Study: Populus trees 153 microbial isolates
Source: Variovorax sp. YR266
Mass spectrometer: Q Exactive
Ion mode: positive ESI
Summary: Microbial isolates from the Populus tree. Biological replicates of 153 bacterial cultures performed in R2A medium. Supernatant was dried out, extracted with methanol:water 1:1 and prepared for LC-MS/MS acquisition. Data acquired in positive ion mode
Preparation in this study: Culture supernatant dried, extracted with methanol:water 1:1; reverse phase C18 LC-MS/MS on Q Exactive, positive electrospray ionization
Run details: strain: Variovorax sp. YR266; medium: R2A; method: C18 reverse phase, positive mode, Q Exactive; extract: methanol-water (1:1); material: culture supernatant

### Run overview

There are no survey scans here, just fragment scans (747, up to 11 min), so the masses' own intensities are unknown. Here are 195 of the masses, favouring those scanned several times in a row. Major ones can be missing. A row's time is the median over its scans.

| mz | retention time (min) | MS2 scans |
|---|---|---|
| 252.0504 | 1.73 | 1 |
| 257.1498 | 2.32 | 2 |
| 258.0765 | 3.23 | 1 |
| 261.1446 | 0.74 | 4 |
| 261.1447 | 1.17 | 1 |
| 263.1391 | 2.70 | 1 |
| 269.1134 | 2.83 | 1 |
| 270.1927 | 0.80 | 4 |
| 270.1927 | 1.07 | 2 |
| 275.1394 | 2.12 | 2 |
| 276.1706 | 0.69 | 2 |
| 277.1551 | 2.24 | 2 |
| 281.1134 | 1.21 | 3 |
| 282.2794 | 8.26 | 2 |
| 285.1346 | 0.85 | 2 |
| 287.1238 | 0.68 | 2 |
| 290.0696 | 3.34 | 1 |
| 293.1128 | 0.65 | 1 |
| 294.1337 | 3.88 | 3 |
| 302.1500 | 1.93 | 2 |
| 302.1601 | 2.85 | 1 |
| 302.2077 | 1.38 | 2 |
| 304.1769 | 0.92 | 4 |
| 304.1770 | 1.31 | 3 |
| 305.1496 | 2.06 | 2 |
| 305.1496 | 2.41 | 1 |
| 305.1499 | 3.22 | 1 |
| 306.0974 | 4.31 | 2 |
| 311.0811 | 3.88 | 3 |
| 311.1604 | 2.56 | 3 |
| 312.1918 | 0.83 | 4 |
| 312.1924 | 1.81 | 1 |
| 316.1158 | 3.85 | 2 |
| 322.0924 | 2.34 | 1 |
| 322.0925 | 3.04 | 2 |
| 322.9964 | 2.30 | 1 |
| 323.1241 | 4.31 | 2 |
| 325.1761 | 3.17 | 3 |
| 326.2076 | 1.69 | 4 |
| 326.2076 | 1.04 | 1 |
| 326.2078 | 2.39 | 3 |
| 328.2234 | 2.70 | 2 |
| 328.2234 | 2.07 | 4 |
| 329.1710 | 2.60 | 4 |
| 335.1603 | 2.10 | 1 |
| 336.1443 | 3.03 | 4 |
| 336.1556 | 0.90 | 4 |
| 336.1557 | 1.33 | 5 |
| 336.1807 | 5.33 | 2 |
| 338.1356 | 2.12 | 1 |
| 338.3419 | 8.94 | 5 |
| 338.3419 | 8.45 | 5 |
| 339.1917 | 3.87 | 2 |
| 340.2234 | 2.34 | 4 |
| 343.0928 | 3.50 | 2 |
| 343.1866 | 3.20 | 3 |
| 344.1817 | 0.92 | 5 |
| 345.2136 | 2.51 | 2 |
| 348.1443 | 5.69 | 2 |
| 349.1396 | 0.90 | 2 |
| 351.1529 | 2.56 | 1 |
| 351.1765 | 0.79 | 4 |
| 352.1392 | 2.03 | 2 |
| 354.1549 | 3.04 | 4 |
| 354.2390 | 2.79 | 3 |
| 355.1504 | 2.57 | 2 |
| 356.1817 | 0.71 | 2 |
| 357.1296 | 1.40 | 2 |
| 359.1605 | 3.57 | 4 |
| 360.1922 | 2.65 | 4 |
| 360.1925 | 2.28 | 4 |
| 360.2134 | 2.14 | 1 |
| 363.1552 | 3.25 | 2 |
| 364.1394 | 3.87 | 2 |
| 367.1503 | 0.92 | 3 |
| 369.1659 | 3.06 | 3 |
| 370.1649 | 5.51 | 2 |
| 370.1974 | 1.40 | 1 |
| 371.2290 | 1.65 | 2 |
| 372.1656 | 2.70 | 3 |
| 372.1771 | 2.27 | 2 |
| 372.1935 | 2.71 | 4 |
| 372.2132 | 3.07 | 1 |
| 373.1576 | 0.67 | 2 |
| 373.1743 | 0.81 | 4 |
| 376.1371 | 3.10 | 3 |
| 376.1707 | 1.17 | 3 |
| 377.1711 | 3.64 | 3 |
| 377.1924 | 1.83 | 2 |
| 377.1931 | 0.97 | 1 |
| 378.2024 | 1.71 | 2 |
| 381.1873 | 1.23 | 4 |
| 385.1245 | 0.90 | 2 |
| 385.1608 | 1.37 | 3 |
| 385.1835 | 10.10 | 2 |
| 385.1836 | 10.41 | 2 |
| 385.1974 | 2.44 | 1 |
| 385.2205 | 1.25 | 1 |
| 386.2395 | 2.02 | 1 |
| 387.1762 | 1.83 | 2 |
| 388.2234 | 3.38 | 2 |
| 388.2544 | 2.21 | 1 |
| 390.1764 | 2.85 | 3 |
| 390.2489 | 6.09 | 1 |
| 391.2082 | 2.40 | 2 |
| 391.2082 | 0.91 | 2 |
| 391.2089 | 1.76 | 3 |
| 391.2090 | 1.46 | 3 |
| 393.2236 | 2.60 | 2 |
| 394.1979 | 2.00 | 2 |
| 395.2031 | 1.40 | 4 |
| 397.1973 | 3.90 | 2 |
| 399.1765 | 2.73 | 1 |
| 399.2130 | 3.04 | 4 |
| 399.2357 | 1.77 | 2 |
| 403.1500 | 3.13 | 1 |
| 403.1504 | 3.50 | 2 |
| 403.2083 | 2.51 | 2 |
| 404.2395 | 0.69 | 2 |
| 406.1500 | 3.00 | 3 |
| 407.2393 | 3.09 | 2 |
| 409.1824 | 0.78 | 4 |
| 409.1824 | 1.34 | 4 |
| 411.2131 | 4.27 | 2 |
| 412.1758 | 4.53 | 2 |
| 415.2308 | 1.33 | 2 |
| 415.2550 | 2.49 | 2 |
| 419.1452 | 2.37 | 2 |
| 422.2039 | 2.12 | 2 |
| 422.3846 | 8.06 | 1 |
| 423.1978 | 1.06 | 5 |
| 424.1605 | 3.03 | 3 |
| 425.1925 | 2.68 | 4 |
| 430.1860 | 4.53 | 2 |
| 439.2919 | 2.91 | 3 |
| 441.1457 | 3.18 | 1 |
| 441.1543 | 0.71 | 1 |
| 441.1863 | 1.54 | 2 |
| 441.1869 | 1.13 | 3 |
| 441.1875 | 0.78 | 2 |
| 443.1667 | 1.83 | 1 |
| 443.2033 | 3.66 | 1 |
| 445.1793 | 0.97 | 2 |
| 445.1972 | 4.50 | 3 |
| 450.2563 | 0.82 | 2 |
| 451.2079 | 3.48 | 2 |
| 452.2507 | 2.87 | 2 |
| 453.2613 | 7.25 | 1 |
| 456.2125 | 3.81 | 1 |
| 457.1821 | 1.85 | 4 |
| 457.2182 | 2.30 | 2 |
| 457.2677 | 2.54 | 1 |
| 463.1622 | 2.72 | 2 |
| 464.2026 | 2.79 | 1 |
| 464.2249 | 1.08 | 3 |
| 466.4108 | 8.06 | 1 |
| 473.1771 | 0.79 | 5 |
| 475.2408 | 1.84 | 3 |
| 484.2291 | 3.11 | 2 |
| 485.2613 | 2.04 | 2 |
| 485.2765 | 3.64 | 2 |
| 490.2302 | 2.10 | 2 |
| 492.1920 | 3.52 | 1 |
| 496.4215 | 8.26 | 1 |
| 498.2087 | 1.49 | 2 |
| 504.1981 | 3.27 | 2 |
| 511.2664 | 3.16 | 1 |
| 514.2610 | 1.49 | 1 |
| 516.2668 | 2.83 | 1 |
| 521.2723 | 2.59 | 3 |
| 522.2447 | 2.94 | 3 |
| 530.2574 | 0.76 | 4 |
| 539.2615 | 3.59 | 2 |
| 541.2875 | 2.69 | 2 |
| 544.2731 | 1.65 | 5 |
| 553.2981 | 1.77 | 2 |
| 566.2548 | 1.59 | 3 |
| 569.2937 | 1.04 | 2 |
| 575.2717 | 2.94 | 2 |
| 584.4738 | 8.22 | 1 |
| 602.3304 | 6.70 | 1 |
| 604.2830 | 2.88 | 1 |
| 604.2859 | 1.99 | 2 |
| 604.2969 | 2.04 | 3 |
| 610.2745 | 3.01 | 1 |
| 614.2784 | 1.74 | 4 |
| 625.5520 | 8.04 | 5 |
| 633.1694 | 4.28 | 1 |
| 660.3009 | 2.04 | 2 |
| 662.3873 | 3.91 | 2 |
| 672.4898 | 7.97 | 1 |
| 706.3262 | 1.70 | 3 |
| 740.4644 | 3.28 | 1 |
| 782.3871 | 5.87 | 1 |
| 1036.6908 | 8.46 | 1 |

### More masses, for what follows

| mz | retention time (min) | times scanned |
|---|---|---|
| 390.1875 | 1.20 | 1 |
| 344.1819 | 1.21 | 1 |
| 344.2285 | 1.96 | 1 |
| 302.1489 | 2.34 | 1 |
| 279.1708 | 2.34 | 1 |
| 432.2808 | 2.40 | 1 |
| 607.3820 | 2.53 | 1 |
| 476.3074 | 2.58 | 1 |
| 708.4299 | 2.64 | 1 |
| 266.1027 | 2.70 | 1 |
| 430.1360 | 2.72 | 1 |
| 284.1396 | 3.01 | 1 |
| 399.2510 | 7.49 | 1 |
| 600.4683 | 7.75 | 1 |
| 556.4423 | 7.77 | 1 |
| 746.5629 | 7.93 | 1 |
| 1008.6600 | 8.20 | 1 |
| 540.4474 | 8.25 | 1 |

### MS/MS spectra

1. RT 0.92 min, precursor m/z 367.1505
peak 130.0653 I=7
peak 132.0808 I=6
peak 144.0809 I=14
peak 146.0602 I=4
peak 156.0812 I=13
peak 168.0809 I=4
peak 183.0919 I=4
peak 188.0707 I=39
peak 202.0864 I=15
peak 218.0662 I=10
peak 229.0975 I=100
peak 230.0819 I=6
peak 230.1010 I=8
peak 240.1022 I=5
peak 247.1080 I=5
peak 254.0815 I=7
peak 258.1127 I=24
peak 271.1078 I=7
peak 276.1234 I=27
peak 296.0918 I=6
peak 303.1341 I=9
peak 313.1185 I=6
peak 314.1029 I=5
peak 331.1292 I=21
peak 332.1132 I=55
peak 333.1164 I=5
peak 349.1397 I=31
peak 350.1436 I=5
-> Likely 1-beta-D-Glucopyranosyl-L-tryptophan, NC(Cc1cn(C2OC(CO)C(O)C(O)C2O)c2ccccc12)C(=O)O or a close isomer (C17H22N2O7, [M+H]+).
Peaks: m/z 130.0653 C9H8N+; m/z 132.0808 C9H10N+; m/z 144.0809 C10H10N+; m/z 146.0602 C9H8NO+; m/z 156.0812 C11H10N+; m/z 188.0707 C11H10NO2+; m/z 202.0864 C12H12NO2+; m/z 218.0662 C8H12NO6+; m/z 229.0975 C13H13N2O2+; m/z 230.0819 C13H12NO3+; m/z 240.1022 C15H14NO2+; m/z 247.1080 C13H15N2O3+; m/z 254.0815 C15H12NO3+; m/z 258.1127 C15H16NO3+; m/z 271.1078 C15H15N2O3+; m/z 276.1234 C15H18NO4+ (loss of C2H5NO3); m/z 296.0918 C17H14NO4+; m/z 303.1341 C16H19N2O4+ (loss of CH2O2 + H2O); m/z 313.1185 C17H17N2O4+ (loss of 3 H2O); m/z 314.1029 C17H16NO5+ (loss of 2 H2O + NH3); m/z 331.1292 C17H19N2O5+ (loss of 2 H2O); m/z 332.1132 C17H18NO6+ (loss of H2O + NH3); m/z 349.1397 C17H21N2O6+ (loss of H2O)

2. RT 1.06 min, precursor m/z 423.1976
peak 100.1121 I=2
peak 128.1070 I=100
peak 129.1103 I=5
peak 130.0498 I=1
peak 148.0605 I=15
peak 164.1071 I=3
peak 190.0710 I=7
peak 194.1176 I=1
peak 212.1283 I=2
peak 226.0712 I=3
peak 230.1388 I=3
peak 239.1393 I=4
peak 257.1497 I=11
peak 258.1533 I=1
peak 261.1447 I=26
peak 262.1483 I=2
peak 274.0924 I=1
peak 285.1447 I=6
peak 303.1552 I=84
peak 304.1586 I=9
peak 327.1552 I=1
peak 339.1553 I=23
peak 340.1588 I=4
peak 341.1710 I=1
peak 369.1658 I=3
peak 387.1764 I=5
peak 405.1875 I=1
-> [M+H]+ of C17H30N2O10; a weak lead is N-Fructosyl isoleucylglutamate, CCC(C)C(NCC1(O)OCC(O)C(O)C1O)C(=O)NC(CCC(=O)O)C(=O)O or something close to it.
Peaks: m/z 128.1070 C7H14NO+; m/z 148.0605 C5H10NO4+; m/z 190.0710 C7H12NO5+; m/z 257.1497 C12H21N2O4+; m/z 261.1447 C11H21N2O5+; m/z 285.1447 C13H21N2O5+; m/z 303.1552 C13H23N2O6+; m/z 339.1553 C16H23N2O6+; m/z 387.1764 C17H27N2O8+ (loss of 2 H2O)

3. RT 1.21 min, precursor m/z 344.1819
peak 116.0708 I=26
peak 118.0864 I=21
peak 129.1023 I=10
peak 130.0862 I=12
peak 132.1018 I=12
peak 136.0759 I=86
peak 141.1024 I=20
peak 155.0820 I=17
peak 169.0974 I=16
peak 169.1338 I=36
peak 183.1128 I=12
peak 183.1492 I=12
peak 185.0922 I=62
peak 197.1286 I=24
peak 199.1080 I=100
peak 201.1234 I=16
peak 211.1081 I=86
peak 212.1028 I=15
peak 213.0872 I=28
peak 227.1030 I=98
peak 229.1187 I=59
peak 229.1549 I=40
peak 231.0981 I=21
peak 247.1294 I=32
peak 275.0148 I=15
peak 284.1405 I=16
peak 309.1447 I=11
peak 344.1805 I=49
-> [M+H]+ of C15H25N3O6; a weak lead is Pro-Glu-Val, CC(C)C(NC(=O)C(CCC(=O)O)NC(=O)C1CCCN1)C(=O)O or something close to it.
Peaks: m/z 116.0708 C5H10NO2+; m/z 118.0864 C5H12NO2+; m/z 129.1023 C6H13N2O+; m/z 130.0862 C6H12NO2+; m/z 132.1018 C6H14NO2+; m/z 136.0759 C8H10NO+; m/z 141.1024 C7H13N2O+; m/z 155.0820 C7H11N2O2+; m/z 169.0974 C8H13N2O2+; m/z 169.1338 C9H17N2O+; m/z 183.1128 C9H15N2O2+; m/z 183.1492 C10H19N2O+; m/z 185.0922 C8H13N2O3+; m/z 197.1286 C10H17N2O2+; m/z 199.1080 C9H15N2O3+; m/z 201.1234 C9H17N2O3+; m/z 211.1081 C10H15N2O3+; m/z 212.1028 C9H14N3O3+; m/z 213.0872 C9H13N2O4+; m/z 227.1030 C10H15N2O4+; m/z 229.1187 C10H17N2O4+; m/z 229.1549 C11H21N2O3+; m/z 231.0981 C9H15N2O5+; m/z 247.1294 C10H19N2O5+ (loss of C5H7NO); m/z 309.1447 C15H21N2O5+ (loss of H2O + NH3); m/z 344.1805 C15H26N3O6+ (precursor)

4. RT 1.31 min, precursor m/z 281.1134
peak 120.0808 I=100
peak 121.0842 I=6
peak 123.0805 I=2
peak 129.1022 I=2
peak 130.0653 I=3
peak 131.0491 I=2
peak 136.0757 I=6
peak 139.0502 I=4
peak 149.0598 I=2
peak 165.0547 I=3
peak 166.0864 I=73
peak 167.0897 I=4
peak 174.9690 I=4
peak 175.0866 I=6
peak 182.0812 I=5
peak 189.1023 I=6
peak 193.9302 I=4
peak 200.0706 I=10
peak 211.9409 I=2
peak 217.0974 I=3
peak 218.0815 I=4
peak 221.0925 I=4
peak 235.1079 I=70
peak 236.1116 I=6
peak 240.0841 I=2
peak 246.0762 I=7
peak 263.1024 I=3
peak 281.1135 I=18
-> Formula C13H16N2O5, ion [M+H]+. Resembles Asp-Phe (NC(CC(=O)O)C(=O)NC(Cc1ccccc1)C(=O)O) but not peak for peak; possibly an isomer.
Peaks: m/z 130.0653 C9H8N+; m/z 131.0491 C9H7O+; m/z 149.0598 C9H9O2+; m/z 166.0864 C9H12NO2+; m/z 175.0866 C10H11N2O+; m/z 200.0706 C12H10NO2+; m/z 217.0974 C12H13N2O2+ (loss of CH2O2 + H2O); m/z 221.0925 C11H13N2O3+ (loss of C2H4O2); m/z 235.1079 C12H15N2O3+ (loss of CH2O2); m/z 246.0762 C13H12NO4+ (loss of H2O + NH3); m/z 281.1135 C13H17N2O5+ (precursor)

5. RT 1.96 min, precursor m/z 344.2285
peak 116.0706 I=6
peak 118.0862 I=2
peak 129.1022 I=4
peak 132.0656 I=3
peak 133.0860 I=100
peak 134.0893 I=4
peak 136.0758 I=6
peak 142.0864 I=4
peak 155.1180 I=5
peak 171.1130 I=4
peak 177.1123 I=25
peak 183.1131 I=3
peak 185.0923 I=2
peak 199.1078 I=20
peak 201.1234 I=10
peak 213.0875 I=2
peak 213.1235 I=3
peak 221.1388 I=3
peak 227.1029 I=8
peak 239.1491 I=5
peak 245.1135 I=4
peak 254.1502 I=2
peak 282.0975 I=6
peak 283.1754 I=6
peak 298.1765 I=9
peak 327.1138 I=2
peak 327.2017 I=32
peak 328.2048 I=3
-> Likely heptaethylene glycol, OCCOCCOCCOCCOCCOCCOCCO (C14H30O8, [M+NH4]+). Likely class: Organooxygen compounds.
Ranked candidates for C14H30O8 [M+NH4]+: heptaethylene glycol, OCCOCCOCCOCCOCCOCCOCCO: 0.78; other: 0.22
Peaks: m/z 133.0860 C6H13O3+ from *CCOCCOCCO; m/z 177.1123 C8H17O4+ from *CCOCCOCCOCCO; m/z 239.1491 C10H23O6+ from *OCCOCCOCCOCCOCCO; m/z 283.1754 C12H27O7+ from *OCCOCCOCCOCCOCCOCCO; m/z 327.2017 C14H31O8+ (loss of NH3)

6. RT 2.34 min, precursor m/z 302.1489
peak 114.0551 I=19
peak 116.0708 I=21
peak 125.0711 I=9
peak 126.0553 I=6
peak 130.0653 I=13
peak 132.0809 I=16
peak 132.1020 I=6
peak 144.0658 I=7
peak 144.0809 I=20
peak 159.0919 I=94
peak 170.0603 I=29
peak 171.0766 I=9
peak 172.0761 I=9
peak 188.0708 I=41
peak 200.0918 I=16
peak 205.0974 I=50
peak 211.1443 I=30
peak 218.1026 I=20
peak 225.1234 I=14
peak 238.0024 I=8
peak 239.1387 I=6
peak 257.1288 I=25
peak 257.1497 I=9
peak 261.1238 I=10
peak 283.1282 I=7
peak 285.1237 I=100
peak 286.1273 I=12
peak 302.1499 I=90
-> [M+H]+ of C16H19N3O3; a weak lead is trp-pro, NC(Cc1c[nH]c2ccccc12)C(=O)N1CCCC1C(=O)O or something close to it. Likely class: Carboxylic acids and derivatives.
Peaks: m/z 114.0551 C5H8NO2+; m/z 116.0708 C5H10NO2+; m/z 125.0711 C6H9N2O+; m/z 126.0553 C6H8NO2+; m/z 130.0653 C9H8N+; m/z 132.0809 C9H10N+; m/z 132.1020 C6H14NO2+; m/z 144.0658 C6H10NO3+; m/z 144.0809 C10H10N+; m/z 159.0919 C10H11N2+; m/z 170.0603 C11H8NO+; m/z 171.0766 C7H11N2O3+; m/z 172.0761 C11H10NO+; m/z 188.0708 C11H10NO2+; m/z 205.0974 C11H13N2O2+ (loss of C5H7NO); m/z 225.1234 C11H17N2O3+ (loss of C5H3N); m/z 257.1288 C15H17N2O2+ (loss of CH3NO); m/z 261.1238 C14H17N2O3+ (loss of C2H3N); m/z 285.1237 C16H17N2O3+ (loss of NH3); m/z 302.1499 C16H20N3O3+ (precursor)

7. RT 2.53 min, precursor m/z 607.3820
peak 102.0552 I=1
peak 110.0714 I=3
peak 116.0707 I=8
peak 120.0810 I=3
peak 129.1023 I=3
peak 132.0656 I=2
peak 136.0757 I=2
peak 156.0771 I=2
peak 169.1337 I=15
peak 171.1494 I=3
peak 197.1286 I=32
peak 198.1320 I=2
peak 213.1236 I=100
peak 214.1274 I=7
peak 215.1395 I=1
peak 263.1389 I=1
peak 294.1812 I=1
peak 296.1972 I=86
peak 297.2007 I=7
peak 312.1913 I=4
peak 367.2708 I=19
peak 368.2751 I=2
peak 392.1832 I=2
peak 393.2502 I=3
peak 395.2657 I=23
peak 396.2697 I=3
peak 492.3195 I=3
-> [M+H]+ of C30H50N6O7; a weak lead is CC(C)C(NC(=O)C1CCCN1)C(=O)NC(C(=O)NC(C(=O)N1CCCC1C(=O)N1CCCC1C(=O)O)C(C)C)C(C)C or something close to it. Likely class: Polypeptides.
Peaks: m/z 116.0707 C5H10NO2+; m/z 169.1337 C9H17N2O+; m/z 197.1286 C10H17N2O2+; m/z 213.1236 C10H17N2O3+; m/z 296.1972 C15H26N3O3+; m/z 312.1913 C15H26N3O4+; m/z 395.2657 C20H35N4O4+

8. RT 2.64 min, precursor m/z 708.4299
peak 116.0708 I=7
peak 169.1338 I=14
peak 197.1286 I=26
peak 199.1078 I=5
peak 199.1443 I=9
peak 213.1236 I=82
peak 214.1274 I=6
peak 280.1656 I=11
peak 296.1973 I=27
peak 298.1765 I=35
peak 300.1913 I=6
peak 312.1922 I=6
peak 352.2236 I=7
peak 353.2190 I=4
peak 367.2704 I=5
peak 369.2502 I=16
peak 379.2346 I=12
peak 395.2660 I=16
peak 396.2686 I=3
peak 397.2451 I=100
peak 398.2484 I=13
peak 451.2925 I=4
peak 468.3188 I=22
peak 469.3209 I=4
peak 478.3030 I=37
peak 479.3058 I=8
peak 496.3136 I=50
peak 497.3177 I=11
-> Likely CC(C)C(NC(=O)C(NC(=O)C1CCCN1C(=O)C(N)C(C)O)C(C)C)C(=O)NC(C(=O)N1CCCC1C(=O)N1CCCC1C(=O)O)C(C)C or a close isomer (C34H57N7O9, [M+H]+). Likely class: Polypeptides.
Peaks: m/z 116.0708 C5H10NO2+; m/z 169.1338 C9H17N2O+; m/z 197.1286 C10H17N2O2+; m/z 199.1078 C9H15N2O3+; m/z 199.1443 C10H19N2O2+; m/z 213.1236 C10H17N2O3+; m/z 280.1656 C14H22N3O3+; m/z 296.1973 C15H26N3O3+; m/z 298.1765 C14H24N3O4+; m/z 300.1913 C14H26N3O4+; m/z 353.2190 C17H29N4O4+; m/z 369.2502 C18H33N4O4+; m/z 379.2346 C19H31N4O4+; m/z 395.2660 C20H35N4O4+; m/z 496.3136 C24H42N5O6+

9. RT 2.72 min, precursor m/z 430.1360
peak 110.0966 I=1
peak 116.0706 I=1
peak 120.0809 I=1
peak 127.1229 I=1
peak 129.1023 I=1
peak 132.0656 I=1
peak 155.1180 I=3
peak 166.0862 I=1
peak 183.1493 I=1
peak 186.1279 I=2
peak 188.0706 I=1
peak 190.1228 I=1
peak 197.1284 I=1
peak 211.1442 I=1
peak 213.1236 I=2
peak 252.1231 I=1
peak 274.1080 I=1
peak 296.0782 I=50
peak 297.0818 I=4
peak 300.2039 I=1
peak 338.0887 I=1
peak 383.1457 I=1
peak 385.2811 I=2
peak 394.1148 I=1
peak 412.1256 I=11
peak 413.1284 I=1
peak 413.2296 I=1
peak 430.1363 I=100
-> Tentatively O=c1[nH]c(=O)c2nc(-c3c[nH]c4ccccc34)c(=O)n(CC(O)C(O)C(O)CO)c2[nH]1 (C19H19N5O7, [M+H]+). Likely class: Pteridines and derivatives.
Ranked candidates for C19H19N5O7 [M+H]+: O=c1[nH]c(=O)c2nc(-c3c[nH]c4ccccc34)c(=O)n(CC(O)C(O)C(O)CO)c2[nH]1: 0.60; other: 0.40
Peaks: m/z 296.0782 C14H10N5O3+; m/z 412.1256 C19H18N5O6+ (loss of H2O); m/z 430.1363 C19H20N5O7+ (precursor)

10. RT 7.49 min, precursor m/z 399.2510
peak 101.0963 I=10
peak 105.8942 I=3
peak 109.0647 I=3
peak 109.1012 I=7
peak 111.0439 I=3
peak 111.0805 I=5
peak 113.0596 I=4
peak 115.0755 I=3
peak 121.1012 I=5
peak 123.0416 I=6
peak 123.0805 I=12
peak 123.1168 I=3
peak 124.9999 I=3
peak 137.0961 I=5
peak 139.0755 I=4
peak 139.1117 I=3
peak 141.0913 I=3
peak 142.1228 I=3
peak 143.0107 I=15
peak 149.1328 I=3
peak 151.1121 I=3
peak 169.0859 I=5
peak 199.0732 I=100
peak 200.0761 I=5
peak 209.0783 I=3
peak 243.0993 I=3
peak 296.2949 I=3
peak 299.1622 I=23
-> Tri(butoxyethyl)phosphate, CCCCOCCOP(=O)(OCCOCCCC)OCCOCCCC; C18H39O7P, [M+H]+. No standard was run. Likely class: Organic phosphoric acids and derivatives.
Ranked candidates for C18H39O7P [M+H]+: Tri(butoxyethyl)phosphate, CCCCOCCOP(=O)(OCCOCCCC)OCCOCCCC: 0.90; other: 0.10
Peaks: m/z 101.0963 C6H13O+ from *CCOCCCC; m/z 109.1012 C8H13+; m/z 111.0805 C7H11O+; m/z 121.1012 C9H13+; m/z 123.0805 C8H11O+; m/z 137.0961 C9H13O+; m/z 139.0755 C8H11O2+; m/z 143.0107 C2H8O5P+; m/z 169.0859 C9H13O3+; m/z 199.0732 C6H16O5P+; m/z 299.1622 C12H28O6P+ from *OP(=O)(OCCOCCCC)OCCOCCCC

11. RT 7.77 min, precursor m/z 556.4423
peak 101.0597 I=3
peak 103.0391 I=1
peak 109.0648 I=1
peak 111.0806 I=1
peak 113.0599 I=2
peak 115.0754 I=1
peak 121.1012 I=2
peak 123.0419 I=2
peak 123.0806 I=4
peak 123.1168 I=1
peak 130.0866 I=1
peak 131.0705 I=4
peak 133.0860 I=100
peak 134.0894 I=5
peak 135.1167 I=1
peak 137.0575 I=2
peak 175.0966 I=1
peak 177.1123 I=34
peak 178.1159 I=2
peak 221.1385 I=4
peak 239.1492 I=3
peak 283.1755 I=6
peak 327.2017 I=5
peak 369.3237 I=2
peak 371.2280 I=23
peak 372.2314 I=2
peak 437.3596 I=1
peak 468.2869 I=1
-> [M+NH4]+ of C28H58O9; a weak lead is Octaethylene glycol monododecyl ether, CCCCCCCCCCCCOCCOCCOCCOCCOCCOCCOCCOCCO or something close to it. Likely class: Organooxygen compounds.
Peaks: m/z 123.0806 C8H11O+; m/z 131.0705 C6H11O3+; m/z 133.0860 C6H13O3+; m/z 177.1123 C8H17O4+; m/z 283.1755 C12H27O7+; m/z 327.2017 C14H31O8+; m/z 371.2280 C16H35O9+

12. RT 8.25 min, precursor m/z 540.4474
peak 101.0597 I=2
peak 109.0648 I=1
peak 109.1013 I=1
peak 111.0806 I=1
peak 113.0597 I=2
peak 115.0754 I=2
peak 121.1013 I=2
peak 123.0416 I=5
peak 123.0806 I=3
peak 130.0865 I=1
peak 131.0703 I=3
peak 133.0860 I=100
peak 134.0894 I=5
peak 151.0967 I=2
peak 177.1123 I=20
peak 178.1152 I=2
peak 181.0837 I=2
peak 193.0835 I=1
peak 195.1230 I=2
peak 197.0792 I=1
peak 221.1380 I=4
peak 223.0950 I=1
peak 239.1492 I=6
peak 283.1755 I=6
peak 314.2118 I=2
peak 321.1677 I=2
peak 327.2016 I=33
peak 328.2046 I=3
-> [M+NH4]+ of C28H58O8; a weak lead is CCCCCCCCCCCCCCOCCOCCOCCOCCOCCOCCOCCO or something close to it. Likely class: Organooxygen compounds.
Peaks: m/z 239.1492 C10H23O6+; m/z 283.1755 C12H27O7+; m/z 327.2016 C14H31O8+

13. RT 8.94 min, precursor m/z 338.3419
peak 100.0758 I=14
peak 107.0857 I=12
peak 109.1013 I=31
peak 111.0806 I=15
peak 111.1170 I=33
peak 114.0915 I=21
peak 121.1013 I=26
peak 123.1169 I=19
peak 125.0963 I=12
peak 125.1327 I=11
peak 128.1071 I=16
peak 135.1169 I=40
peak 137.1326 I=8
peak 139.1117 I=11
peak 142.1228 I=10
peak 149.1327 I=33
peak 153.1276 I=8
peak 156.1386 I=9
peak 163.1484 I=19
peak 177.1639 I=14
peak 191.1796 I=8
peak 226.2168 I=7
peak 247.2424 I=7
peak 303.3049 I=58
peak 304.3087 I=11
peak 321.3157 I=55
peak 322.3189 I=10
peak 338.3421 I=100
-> FA 22:1 amide, C22H43NO, [M+H]+ (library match). Double-bond position and branching are not determined. (fatty acid amide).
Peaks: m/z 109.1013 C8H13+; m/z 111.1170 C8H15+; m/z 114.0915 C6H12NO+; m/z 121.1013 C9H13+; m/z 123.1169 C9H15+; m/z 125.1327 C9H17+; m/z 128.1071 C7H14NO+; m/z 135.1169 C10H15+; m/z 137.1326 C10H17+; m/z 139.1117 C9H15O+; m/z 142.1228 C8H16NO+; m/z 149.1327 C11H17+; m/z 153.1276 C10H17O+; m/z 156.1386 C9H18NO+; m/z 163.1484 C12H19+; m/z 177.1639 C13H21+; m/z 226.2168 C14H28NO+; m/z 303.3049 C22H39+ (loss of H2O + NH3); m/z 321.3157 C22H41O+ (loss of NH3); m/z 338.3421 C22H44NO+ (precursor)

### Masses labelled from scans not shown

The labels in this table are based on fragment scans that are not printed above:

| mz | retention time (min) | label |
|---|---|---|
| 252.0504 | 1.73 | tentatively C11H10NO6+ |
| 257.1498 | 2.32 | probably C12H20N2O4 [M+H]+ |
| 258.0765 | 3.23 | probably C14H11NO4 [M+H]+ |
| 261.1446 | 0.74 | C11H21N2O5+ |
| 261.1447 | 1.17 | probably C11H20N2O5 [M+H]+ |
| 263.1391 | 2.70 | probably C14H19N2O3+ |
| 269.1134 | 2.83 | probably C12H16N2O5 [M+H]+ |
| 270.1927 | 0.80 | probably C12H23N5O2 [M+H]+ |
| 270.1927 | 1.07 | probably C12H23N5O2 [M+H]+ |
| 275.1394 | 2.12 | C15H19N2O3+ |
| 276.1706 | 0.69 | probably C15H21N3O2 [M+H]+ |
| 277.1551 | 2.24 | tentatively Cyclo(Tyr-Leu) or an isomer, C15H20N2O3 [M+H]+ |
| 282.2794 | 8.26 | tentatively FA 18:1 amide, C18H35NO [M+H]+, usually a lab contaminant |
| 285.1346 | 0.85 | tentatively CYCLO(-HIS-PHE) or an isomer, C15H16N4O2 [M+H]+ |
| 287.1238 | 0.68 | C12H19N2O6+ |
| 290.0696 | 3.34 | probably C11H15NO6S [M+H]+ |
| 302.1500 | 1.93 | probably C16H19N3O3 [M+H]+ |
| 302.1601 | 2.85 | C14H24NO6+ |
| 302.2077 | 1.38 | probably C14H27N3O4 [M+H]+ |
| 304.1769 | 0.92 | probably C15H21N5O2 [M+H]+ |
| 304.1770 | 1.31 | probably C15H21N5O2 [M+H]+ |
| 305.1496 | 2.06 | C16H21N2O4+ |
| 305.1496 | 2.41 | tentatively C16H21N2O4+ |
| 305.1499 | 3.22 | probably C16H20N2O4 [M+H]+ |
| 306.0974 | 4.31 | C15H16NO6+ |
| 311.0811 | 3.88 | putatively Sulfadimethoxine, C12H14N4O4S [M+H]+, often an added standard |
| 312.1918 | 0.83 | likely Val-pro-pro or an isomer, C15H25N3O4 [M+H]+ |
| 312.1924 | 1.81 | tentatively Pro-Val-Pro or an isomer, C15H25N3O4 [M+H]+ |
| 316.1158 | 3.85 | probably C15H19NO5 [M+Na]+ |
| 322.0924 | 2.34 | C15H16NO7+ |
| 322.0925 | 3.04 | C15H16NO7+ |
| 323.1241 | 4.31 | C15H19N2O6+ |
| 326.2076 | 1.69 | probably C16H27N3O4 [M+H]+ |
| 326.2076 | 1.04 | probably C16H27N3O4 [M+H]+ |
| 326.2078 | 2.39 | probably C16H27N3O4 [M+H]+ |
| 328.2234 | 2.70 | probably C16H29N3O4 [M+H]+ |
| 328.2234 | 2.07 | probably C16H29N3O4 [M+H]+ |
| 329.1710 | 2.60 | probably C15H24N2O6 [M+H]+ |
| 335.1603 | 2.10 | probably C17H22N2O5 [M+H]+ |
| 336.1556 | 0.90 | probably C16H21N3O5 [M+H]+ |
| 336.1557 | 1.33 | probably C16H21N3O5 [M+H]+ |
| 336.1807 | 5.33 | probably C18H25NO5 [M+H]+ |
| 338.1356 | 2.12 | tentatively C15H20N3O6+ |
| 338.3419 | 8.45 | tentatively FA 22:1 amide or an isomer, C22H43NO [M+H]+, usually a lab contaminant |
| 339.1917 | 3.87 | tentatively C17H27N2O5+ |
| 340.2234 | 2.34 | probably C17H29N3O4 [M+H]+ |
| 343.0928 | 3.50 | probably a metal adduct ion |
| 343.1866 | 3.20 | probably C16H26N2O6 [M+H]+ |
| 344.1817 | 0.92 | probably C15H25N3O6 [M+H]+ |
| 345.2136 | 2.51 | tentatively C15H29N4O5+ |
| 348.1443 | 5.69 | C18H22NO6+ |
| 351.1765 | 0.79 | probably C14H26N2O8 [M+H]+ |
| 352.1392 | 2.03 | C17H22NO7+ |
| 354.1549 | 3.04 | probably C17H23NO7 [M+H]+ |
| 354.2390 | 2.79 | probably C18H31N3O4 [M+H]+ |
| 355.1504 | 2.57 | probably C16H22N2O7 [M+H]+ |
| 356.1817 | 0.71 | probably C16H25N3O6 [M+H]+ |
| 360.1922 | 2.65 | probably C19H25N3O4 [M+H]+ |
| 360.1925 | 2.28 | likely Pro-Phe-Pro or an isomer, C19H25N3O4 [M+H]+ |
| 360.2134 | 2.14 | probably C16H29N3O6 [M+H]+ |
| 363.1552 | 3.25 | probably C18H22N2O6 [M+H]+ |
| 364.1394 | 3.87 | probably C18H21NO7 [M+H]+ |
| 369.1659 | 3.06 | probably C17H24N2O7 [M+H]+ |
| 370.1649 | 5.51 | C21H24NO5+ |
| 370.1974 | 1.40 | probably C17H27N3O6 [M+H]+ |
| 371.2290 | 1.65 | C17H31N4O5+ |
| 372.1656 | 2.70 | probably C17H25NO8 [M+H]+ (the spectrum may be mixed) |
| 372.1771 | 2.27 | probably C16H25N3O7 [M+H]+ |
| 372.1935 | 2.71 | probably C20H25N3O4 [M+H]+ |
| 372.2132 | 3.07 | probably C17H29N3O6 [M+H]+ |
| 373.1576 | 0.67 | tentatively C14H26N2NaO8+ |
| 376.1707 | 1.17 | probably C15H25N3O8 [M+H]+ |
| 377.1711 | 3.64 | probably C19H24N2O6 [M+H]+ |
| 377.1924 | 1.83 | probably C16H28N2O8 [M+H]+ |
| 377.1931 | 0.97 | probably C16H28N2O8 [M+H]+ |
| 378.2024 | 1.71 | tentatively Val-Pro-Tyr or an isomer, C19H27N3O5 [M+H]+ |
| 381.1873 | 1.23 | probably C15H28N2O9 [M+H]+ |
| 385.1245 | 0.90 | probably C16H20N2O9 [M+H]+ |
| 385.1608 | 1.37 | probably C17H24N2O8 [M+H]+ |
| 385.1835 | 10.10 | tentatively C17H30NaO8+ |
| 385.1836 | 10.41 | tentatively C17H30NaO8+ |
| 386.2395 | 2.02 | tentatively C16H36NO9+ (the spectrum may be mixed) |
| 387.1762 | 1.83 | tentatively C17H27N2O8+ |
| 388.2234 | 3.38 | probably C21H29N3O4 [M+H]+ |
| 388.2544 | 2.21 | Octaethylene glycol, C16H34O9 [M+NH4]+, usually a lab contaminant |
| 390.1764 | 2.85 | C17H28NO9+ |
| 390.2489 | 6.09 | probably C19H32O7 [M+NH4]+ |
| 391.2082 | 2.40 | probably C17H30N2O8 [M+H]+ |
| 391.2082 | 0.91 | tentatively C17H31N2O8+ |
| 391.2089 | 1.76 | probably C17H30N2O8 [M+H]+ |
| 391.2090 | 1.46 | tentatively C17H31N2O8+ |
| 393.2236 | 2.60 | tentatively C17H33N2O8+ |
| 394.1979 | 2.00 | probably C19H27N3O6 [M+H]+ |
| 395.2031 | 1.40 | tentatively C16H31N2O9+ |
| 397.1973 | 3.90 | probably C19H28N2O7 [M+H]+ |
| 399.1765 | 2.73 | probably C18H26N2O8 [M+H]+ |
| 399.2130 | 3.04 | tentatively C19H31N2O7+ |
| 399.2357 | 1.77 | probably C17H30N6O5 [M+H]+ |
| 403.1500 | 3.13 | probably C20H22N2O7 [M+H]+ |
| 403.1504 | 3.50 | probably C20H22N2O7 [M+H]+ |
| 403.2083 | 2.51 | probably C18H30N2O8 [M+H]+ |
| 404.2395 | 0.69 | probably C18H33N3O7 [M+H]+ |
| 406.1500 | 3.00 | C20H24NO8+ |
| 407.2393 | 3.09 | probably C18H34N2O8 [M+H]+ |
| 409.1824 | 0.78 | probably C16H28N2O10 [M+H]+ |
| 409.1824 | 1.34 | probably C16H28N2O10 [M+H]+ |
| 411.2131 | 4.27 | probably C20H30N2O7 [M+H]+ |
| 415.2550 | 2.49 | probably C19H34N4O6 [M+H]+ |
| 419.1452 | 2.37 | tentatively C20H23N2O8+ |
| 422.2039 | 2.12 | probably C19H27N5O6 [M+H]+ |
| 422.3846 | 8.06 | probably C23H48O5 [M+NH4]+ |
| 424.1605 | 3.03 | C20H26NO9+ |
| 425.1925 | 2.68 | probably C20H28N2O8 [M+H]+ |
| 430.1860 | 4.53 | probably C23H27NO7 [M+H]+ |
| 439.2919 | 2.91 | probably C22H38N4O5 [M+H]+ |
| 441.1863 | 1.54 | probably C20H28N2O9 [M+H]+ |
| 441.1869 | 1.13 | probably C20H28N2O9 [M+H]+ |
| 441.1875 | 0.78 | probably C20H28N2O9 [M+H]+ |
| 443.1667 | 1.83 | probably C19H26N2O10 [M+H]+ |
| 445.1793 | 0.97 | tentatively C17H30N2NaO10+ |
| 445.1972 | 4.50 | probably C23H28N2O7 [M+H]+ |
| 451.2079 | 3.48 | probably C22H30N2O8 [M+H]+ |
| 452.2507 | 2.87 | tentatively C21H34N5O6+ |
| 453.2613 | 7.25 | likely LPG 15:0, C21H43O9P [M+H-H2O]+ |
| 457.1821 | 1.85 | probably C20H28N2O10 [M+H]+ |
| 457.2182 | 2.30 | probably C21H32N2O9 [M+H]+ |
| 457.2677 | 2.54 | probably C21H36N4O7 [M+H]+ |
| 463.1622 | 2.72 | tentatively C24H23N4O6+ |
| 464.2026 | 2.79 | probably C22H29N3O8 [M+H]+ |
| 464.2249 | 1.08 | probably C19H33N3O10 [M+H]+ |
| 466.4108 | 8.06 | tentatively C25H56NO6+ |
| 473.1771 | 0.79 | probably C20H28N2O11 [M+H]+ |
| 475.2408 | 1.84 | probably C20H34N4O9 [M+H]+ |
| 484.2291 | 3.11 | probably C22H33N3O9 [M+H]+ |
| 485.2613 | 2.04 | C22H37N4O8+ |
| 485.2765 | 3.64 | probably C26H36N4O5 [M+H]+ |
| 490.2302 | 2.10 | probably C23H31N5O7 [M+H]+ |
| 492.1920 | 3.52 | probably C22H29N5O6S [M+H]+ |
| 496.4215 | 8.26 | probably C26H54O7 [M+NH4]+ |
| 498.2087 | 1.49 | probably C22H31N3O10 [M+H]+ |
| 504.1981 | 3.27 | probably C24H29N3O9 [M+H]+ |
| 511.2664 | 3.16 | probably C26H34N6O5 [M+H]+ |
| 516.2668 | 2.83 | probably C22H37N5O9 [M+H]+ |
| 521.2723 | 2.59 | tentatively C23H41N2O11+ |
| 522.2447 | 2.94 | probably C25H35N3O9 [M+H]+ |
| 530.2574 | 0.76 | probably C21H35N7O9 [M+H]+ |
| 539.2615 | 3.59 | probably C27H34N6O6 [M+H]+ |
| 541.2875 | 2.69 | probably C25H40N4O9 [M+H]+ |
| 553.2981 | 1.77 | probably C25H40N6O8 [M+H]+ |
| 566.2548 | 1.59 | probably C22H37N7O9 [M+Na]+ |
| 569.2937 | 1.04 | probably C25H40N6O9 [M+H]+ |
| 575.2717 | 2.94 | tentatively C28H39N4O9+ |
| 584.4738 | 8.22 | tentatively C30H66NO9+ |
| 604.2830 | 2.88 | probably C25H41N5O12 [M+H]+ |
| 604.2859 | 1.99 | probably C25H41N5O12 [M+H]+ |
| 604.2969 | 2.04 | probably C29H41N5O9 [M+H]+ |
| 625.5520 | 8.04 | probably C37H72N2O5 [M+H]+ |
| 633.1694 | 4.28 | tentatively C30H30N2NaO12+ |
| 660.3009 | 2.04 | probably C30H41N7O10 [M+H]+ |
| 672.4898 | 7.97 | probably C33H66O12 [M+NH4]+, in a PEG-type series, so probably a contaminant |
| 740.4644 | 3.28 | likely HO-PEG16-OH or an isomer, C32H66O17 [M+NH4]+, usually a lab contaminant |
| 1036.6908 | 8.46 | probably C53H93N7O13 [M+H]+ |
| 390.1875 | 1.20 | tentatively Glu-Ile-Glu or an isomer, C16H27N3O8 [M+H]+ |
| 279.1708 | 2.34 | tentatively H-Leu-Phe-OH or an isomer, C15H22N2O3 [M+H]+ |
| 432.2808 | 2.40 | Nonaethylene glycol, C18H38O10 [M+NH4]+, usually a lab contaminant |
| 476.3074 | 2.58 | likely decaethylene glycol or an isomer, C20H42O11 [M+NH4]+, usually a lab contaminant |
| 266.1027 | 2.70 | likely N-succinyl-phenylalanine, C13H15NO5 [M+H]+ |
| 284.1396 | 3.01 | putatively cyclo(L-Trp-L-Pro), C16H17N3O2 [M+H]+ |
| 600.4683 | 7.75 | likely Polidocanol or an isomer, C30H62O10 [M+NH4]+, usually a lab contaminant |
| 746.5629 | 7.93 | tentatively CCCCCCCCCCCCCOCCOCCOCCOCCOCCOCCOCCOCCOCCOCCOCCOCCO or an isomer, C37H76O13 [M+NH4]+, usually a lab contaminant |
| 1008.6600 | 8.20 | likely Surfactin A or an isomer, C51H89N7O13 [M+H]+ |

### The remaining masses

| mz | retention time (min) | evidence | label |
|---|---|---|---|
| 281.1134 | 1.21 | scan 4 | tentatively Asp-Phe or an isomer, C13H16N2O5 [M+H]+ |
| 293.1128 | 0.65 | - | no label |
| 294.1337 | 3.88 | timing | probably [M+H]+ of the molecule that gives 316.1158 (C15H19NO5) |
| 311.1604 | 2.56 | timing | probably [M+H-H2O]+ of the molecule that gives 329.1710 (C15H24N2O6) |
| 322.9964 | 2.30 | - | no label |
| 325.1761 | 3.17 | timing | probably [M+H-H2O]+ of the molecule that gives 343.1866 (C16H26N2O6) |
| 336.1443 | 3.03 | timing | probably [M+H-H2O]+ of the molecule that gives 354.1549 (C17H23NO7) |
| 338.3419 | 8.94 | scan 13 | putatively FA 22:1 amide, C22H43NO [M+H]+, usually a lab contaminant |
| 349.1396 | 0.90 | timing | probably [M+H-H2O]+ of the molecule that gives 367.1503 (likely 1-beta-D-Glucopyranosyl-L-tryptophan or an isomer) |
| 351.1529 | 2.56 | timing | probably [M+Na]+ of the molecule that gives 329.1710 (C15H24N2O6) |
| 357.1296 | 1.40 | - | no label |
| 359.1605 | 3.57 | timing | probably [M+H-H2O]+ of the molecule that gives 377.1711 (C19H24N2O6) |
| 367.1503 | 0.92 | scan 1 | likely 1-beta-D-Glucopyranosyl-L-tryptophan or an isomer, C17H22N2O7 [M+H]+ |
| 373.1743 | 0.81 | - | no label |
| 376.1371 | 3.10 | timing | probably [M+Na]+ of the molecule that gives 354.1549 (C17H23NO7) |
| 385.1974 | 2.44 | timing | probably [M+H-H2O]+ of the molecule that gives 403.2083 (C18H30N2O8) |
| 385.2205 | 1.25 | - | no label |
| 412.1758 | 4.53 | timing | probably [M+H-H2O]+ of the molecule that gives 430.1860 (C23H27NO7) |
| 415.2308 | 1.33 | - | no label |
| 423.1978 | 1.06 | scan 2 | tentatively N-Fructosyl isoleucylglutamate or an isomer, C17H30N2O10 [M+H]+ |
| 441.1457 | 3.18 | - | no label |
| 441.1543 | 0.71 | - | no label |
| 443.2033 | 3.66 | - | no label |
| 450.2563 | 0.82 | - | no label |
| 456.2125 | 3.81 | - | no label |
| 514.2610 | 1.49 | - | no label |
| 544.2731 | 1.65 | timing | probably [M+H]+ of the molecule that gives 566.2548 (C22H37N7O9) |
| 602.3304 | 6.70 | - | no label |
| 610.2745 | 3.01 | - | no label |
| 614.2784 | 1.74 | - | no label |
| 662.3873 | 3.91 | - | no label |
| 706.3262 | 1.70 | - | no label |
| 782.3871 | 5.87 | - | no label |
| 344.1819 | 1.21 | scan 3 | tentatively Pro-Glu-Val or an isomer, C15H25N3O6 [M+H]+ |
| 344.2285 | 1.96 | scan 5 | likely heptaethylene glycol, C14H30O8 [M+NH4]+, usually a lab contaminant |
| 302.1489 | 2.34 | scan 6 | tentatively trp-pro or an isomer, C16H19N3O3 [M+H]+ |
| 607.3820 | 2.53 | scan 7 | tentatively CC(C)C(NC(=O)C1CCCN1)C(=O)NC(C(=O)NC(C(=O)N1CCCC1C(=O)N1CCCC1C(=O)O)C(C)C)C(C)C or an isomer, C30H50N6O7 [M+H]+ |
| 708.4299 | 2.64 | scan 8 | likely CC(C)C(NC(=O)C(NC(=O)C1CCCN1C(=O)C(N)C(C)O)C(C)C)C(=O)NC(C(=O)N1CCCC1C(=O)N1CCCC1C(=O)O)C(C)C or an isomer, C34H57N7O9 [M+H]+ |
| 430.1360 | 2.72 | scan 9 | tentatively O=c1[nH]c(=O)c2nc(-c3c[nH]c4ccccc34)c(=O)n(CC(O)C(O)C(O)CO)c2[nH]1, C19H19N5O7 [M+H]+ |
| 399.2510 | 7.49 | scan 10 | Tri(butoxyethyl)phosphate, C18H39O7P [M+H]+, usually a lab contaminant |
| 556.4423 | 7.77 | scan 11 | tentatively Octaethylene glycol monododecyl ether or an isomer, C28H58O9 [M+NH4]+, usually a lab contaminant |
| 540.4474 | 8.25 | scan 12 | tentatively CCCCCCCCCCCCCCOCCOCCOCCOCCOCCOCCOCCO or an isomer, C28H58O8 [M+NH4]+, usually a lab contaminant |

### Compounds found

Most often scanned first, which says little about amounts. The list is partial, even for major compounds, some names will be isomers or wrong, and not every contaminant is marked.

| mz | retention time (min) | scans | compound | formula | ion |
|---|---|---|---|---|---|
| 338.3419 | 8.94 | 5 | putatively FA 22:1 amide, usually a lab contaminant | C22H43NO | [M+H]+ |
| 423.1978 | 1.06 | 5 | tentatively N-Fructosyl isoleucylglutamate or an isomer | C17H30N2O10 | [M+H]+ |
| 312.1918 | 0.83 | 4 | likely Val-pro-pro or an isomer | C15H25N3O4 | [M+H]+ |
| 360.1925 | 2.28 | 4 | likely Pro-Phe-Pro or an isomer | C19H25N3O4 | [M+H]+ |
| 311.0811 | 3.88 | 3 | putatively Sulfadimethoxine, often an added standard | C12H14N4O4S | [M+H]+ |
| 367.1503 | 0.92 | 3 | likely 1-beta-D-Glucopyranosyl-L-tryptophan or an isomer | C17H22N2O7 | [M+H]+ |
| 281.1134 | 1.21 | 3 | tentatively Asp-Phe or an isomer | C13H16N2O5 | [M+H]+ |
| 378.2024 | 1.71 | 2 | tentatively Val-Pro-Tyr or an isomer | C19H27N3O5 | [M+H]+ |
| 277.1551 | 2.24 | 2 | tentatively Cyclo(Tyr-Leu) or an isomer | C15H20N2O3 | [M+H]+ |
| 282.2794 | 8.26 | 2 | tentatively FA 18:1 amide, usually a lab contaminant | C18H35NO | [M+H]+ |
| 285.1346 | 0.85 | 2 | tentatively CYCLO(-HIS-PHE) or an isomer | C15H16N4O2 | [M+H]+ |
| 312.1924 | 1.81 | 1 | tentatively Pro-Val-Pro or an isomer | C15H25N3O4 | [M+H]+ |
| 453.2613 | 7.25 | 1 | likely LPG 15:0 | C21H43O9P | [M+H-H2O]+ |
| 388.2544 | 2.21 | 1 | Octaethylene glycol, usually a lab contaminant | C16H34O9 | [M+NH4]+ |
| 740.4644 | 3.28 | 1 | likely HO-PEG16-OH or an isomer, usually a lab contaminant | C32H66O17 | [M+NH4]+ |
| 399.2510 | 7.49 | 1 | Tri(butoxyethyl)phosphate, usually a lab contaminant | C18H39O7P | [M+H]+ |
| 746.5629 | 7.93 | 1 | tentatively CCCCCCCCCCCCCOCCOCCOCCOCCOCCOCCOCCOCCOCCOCCOCCOCCO or an isomer, usually a lab contaminant | C37H76O13 | [M+NH4]+ |
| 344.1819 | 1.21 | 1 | tentatively Pro-Glu-Val or an isomer | C15H25N3O6 | [M+H]+ |
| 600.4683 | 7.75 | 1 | likely Polidocanol or an isomer, usually a lab contaminant | C30H62O10 | [M+NH4]+ |
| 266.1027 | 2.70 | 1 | likely N-succinyl-phenylalanine | C13H15NO5 | [M+H]+ |
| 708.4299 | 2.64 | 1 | likely CC(C)C(NC(=O)C(NC(=O)C1CCCN1C(=O)C(N)C(C)O)C(C)C)C(=O)NC(C(=O)N1CCCC1C(=O)N1CCCC1C(=O)O)C(C)C or an isomer | C34H57N7O9 | [M+H]+ |
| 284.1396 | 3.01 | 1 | putatively cyclo(L-Trp-L-Pro) | C16H17N3O2 | [M+H]+ |
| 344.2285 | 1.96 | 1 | likely heptaethylene glycol, usually a lab contaminant | C14H30O8 | [M+NH4]+ |
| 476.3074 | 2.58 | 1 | likely decaethylene glycol or an isomer, usually a lab contaminant | C20H42O11 | [M+NH4]+ |
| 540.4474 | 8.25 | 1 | tentatively CCCCCCCCCCCCCCOCCOCCOCCOCCOCCOCCOCCO or an isomer, usually a lab contaminant | C28H58O8 | [M+NH4]+ |
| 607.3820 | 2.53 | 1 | tentatively CC(C)C(NC(=O)C1CCCN1)C(=O)NC(C(=O)NC(C(=O)N1CCCC1C(=O)N1CCCC1C(=O)O)C(C)C)C(C)C or an isomer | C30H50N6O7 | [M+H]+ |
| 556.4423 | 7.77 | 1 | tentatively Octaethylene glycol monododecyl ether or an isomer, usually a lab contaminant | C28H58O9 | [M+NH4]+ |
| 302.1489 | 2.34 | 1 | tentatively trp-pro or an isomer | C16H19N3O3 | [M+H]+ |
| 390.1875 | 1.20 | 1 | tentatively Glu-Ile-Glu or an isomer | C16H27N3O8 | [M+H]+ |
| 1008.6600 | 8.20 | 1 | likely Surfactin A or an isomer | C51H89N7O13 | [M+H]+ |
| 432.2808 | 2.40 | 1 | Nonaethylene glycol, usually a lab contaminant | C18H38O10 | [M+NH4]+ |
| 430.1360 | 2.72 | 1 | tentatively O=c1[nH]c(=O)c2nc(-c3c[nH]c4ccccc34)c(=O)n(CC(O)C(O)C(O)CO)c2[nH]1 | C19H19N5O7 | [M+H]+ |
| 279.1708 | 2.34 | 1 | tentatively H-Leu-Phe-OH or an isomer | C15H22N2O3 | [M+H]+ |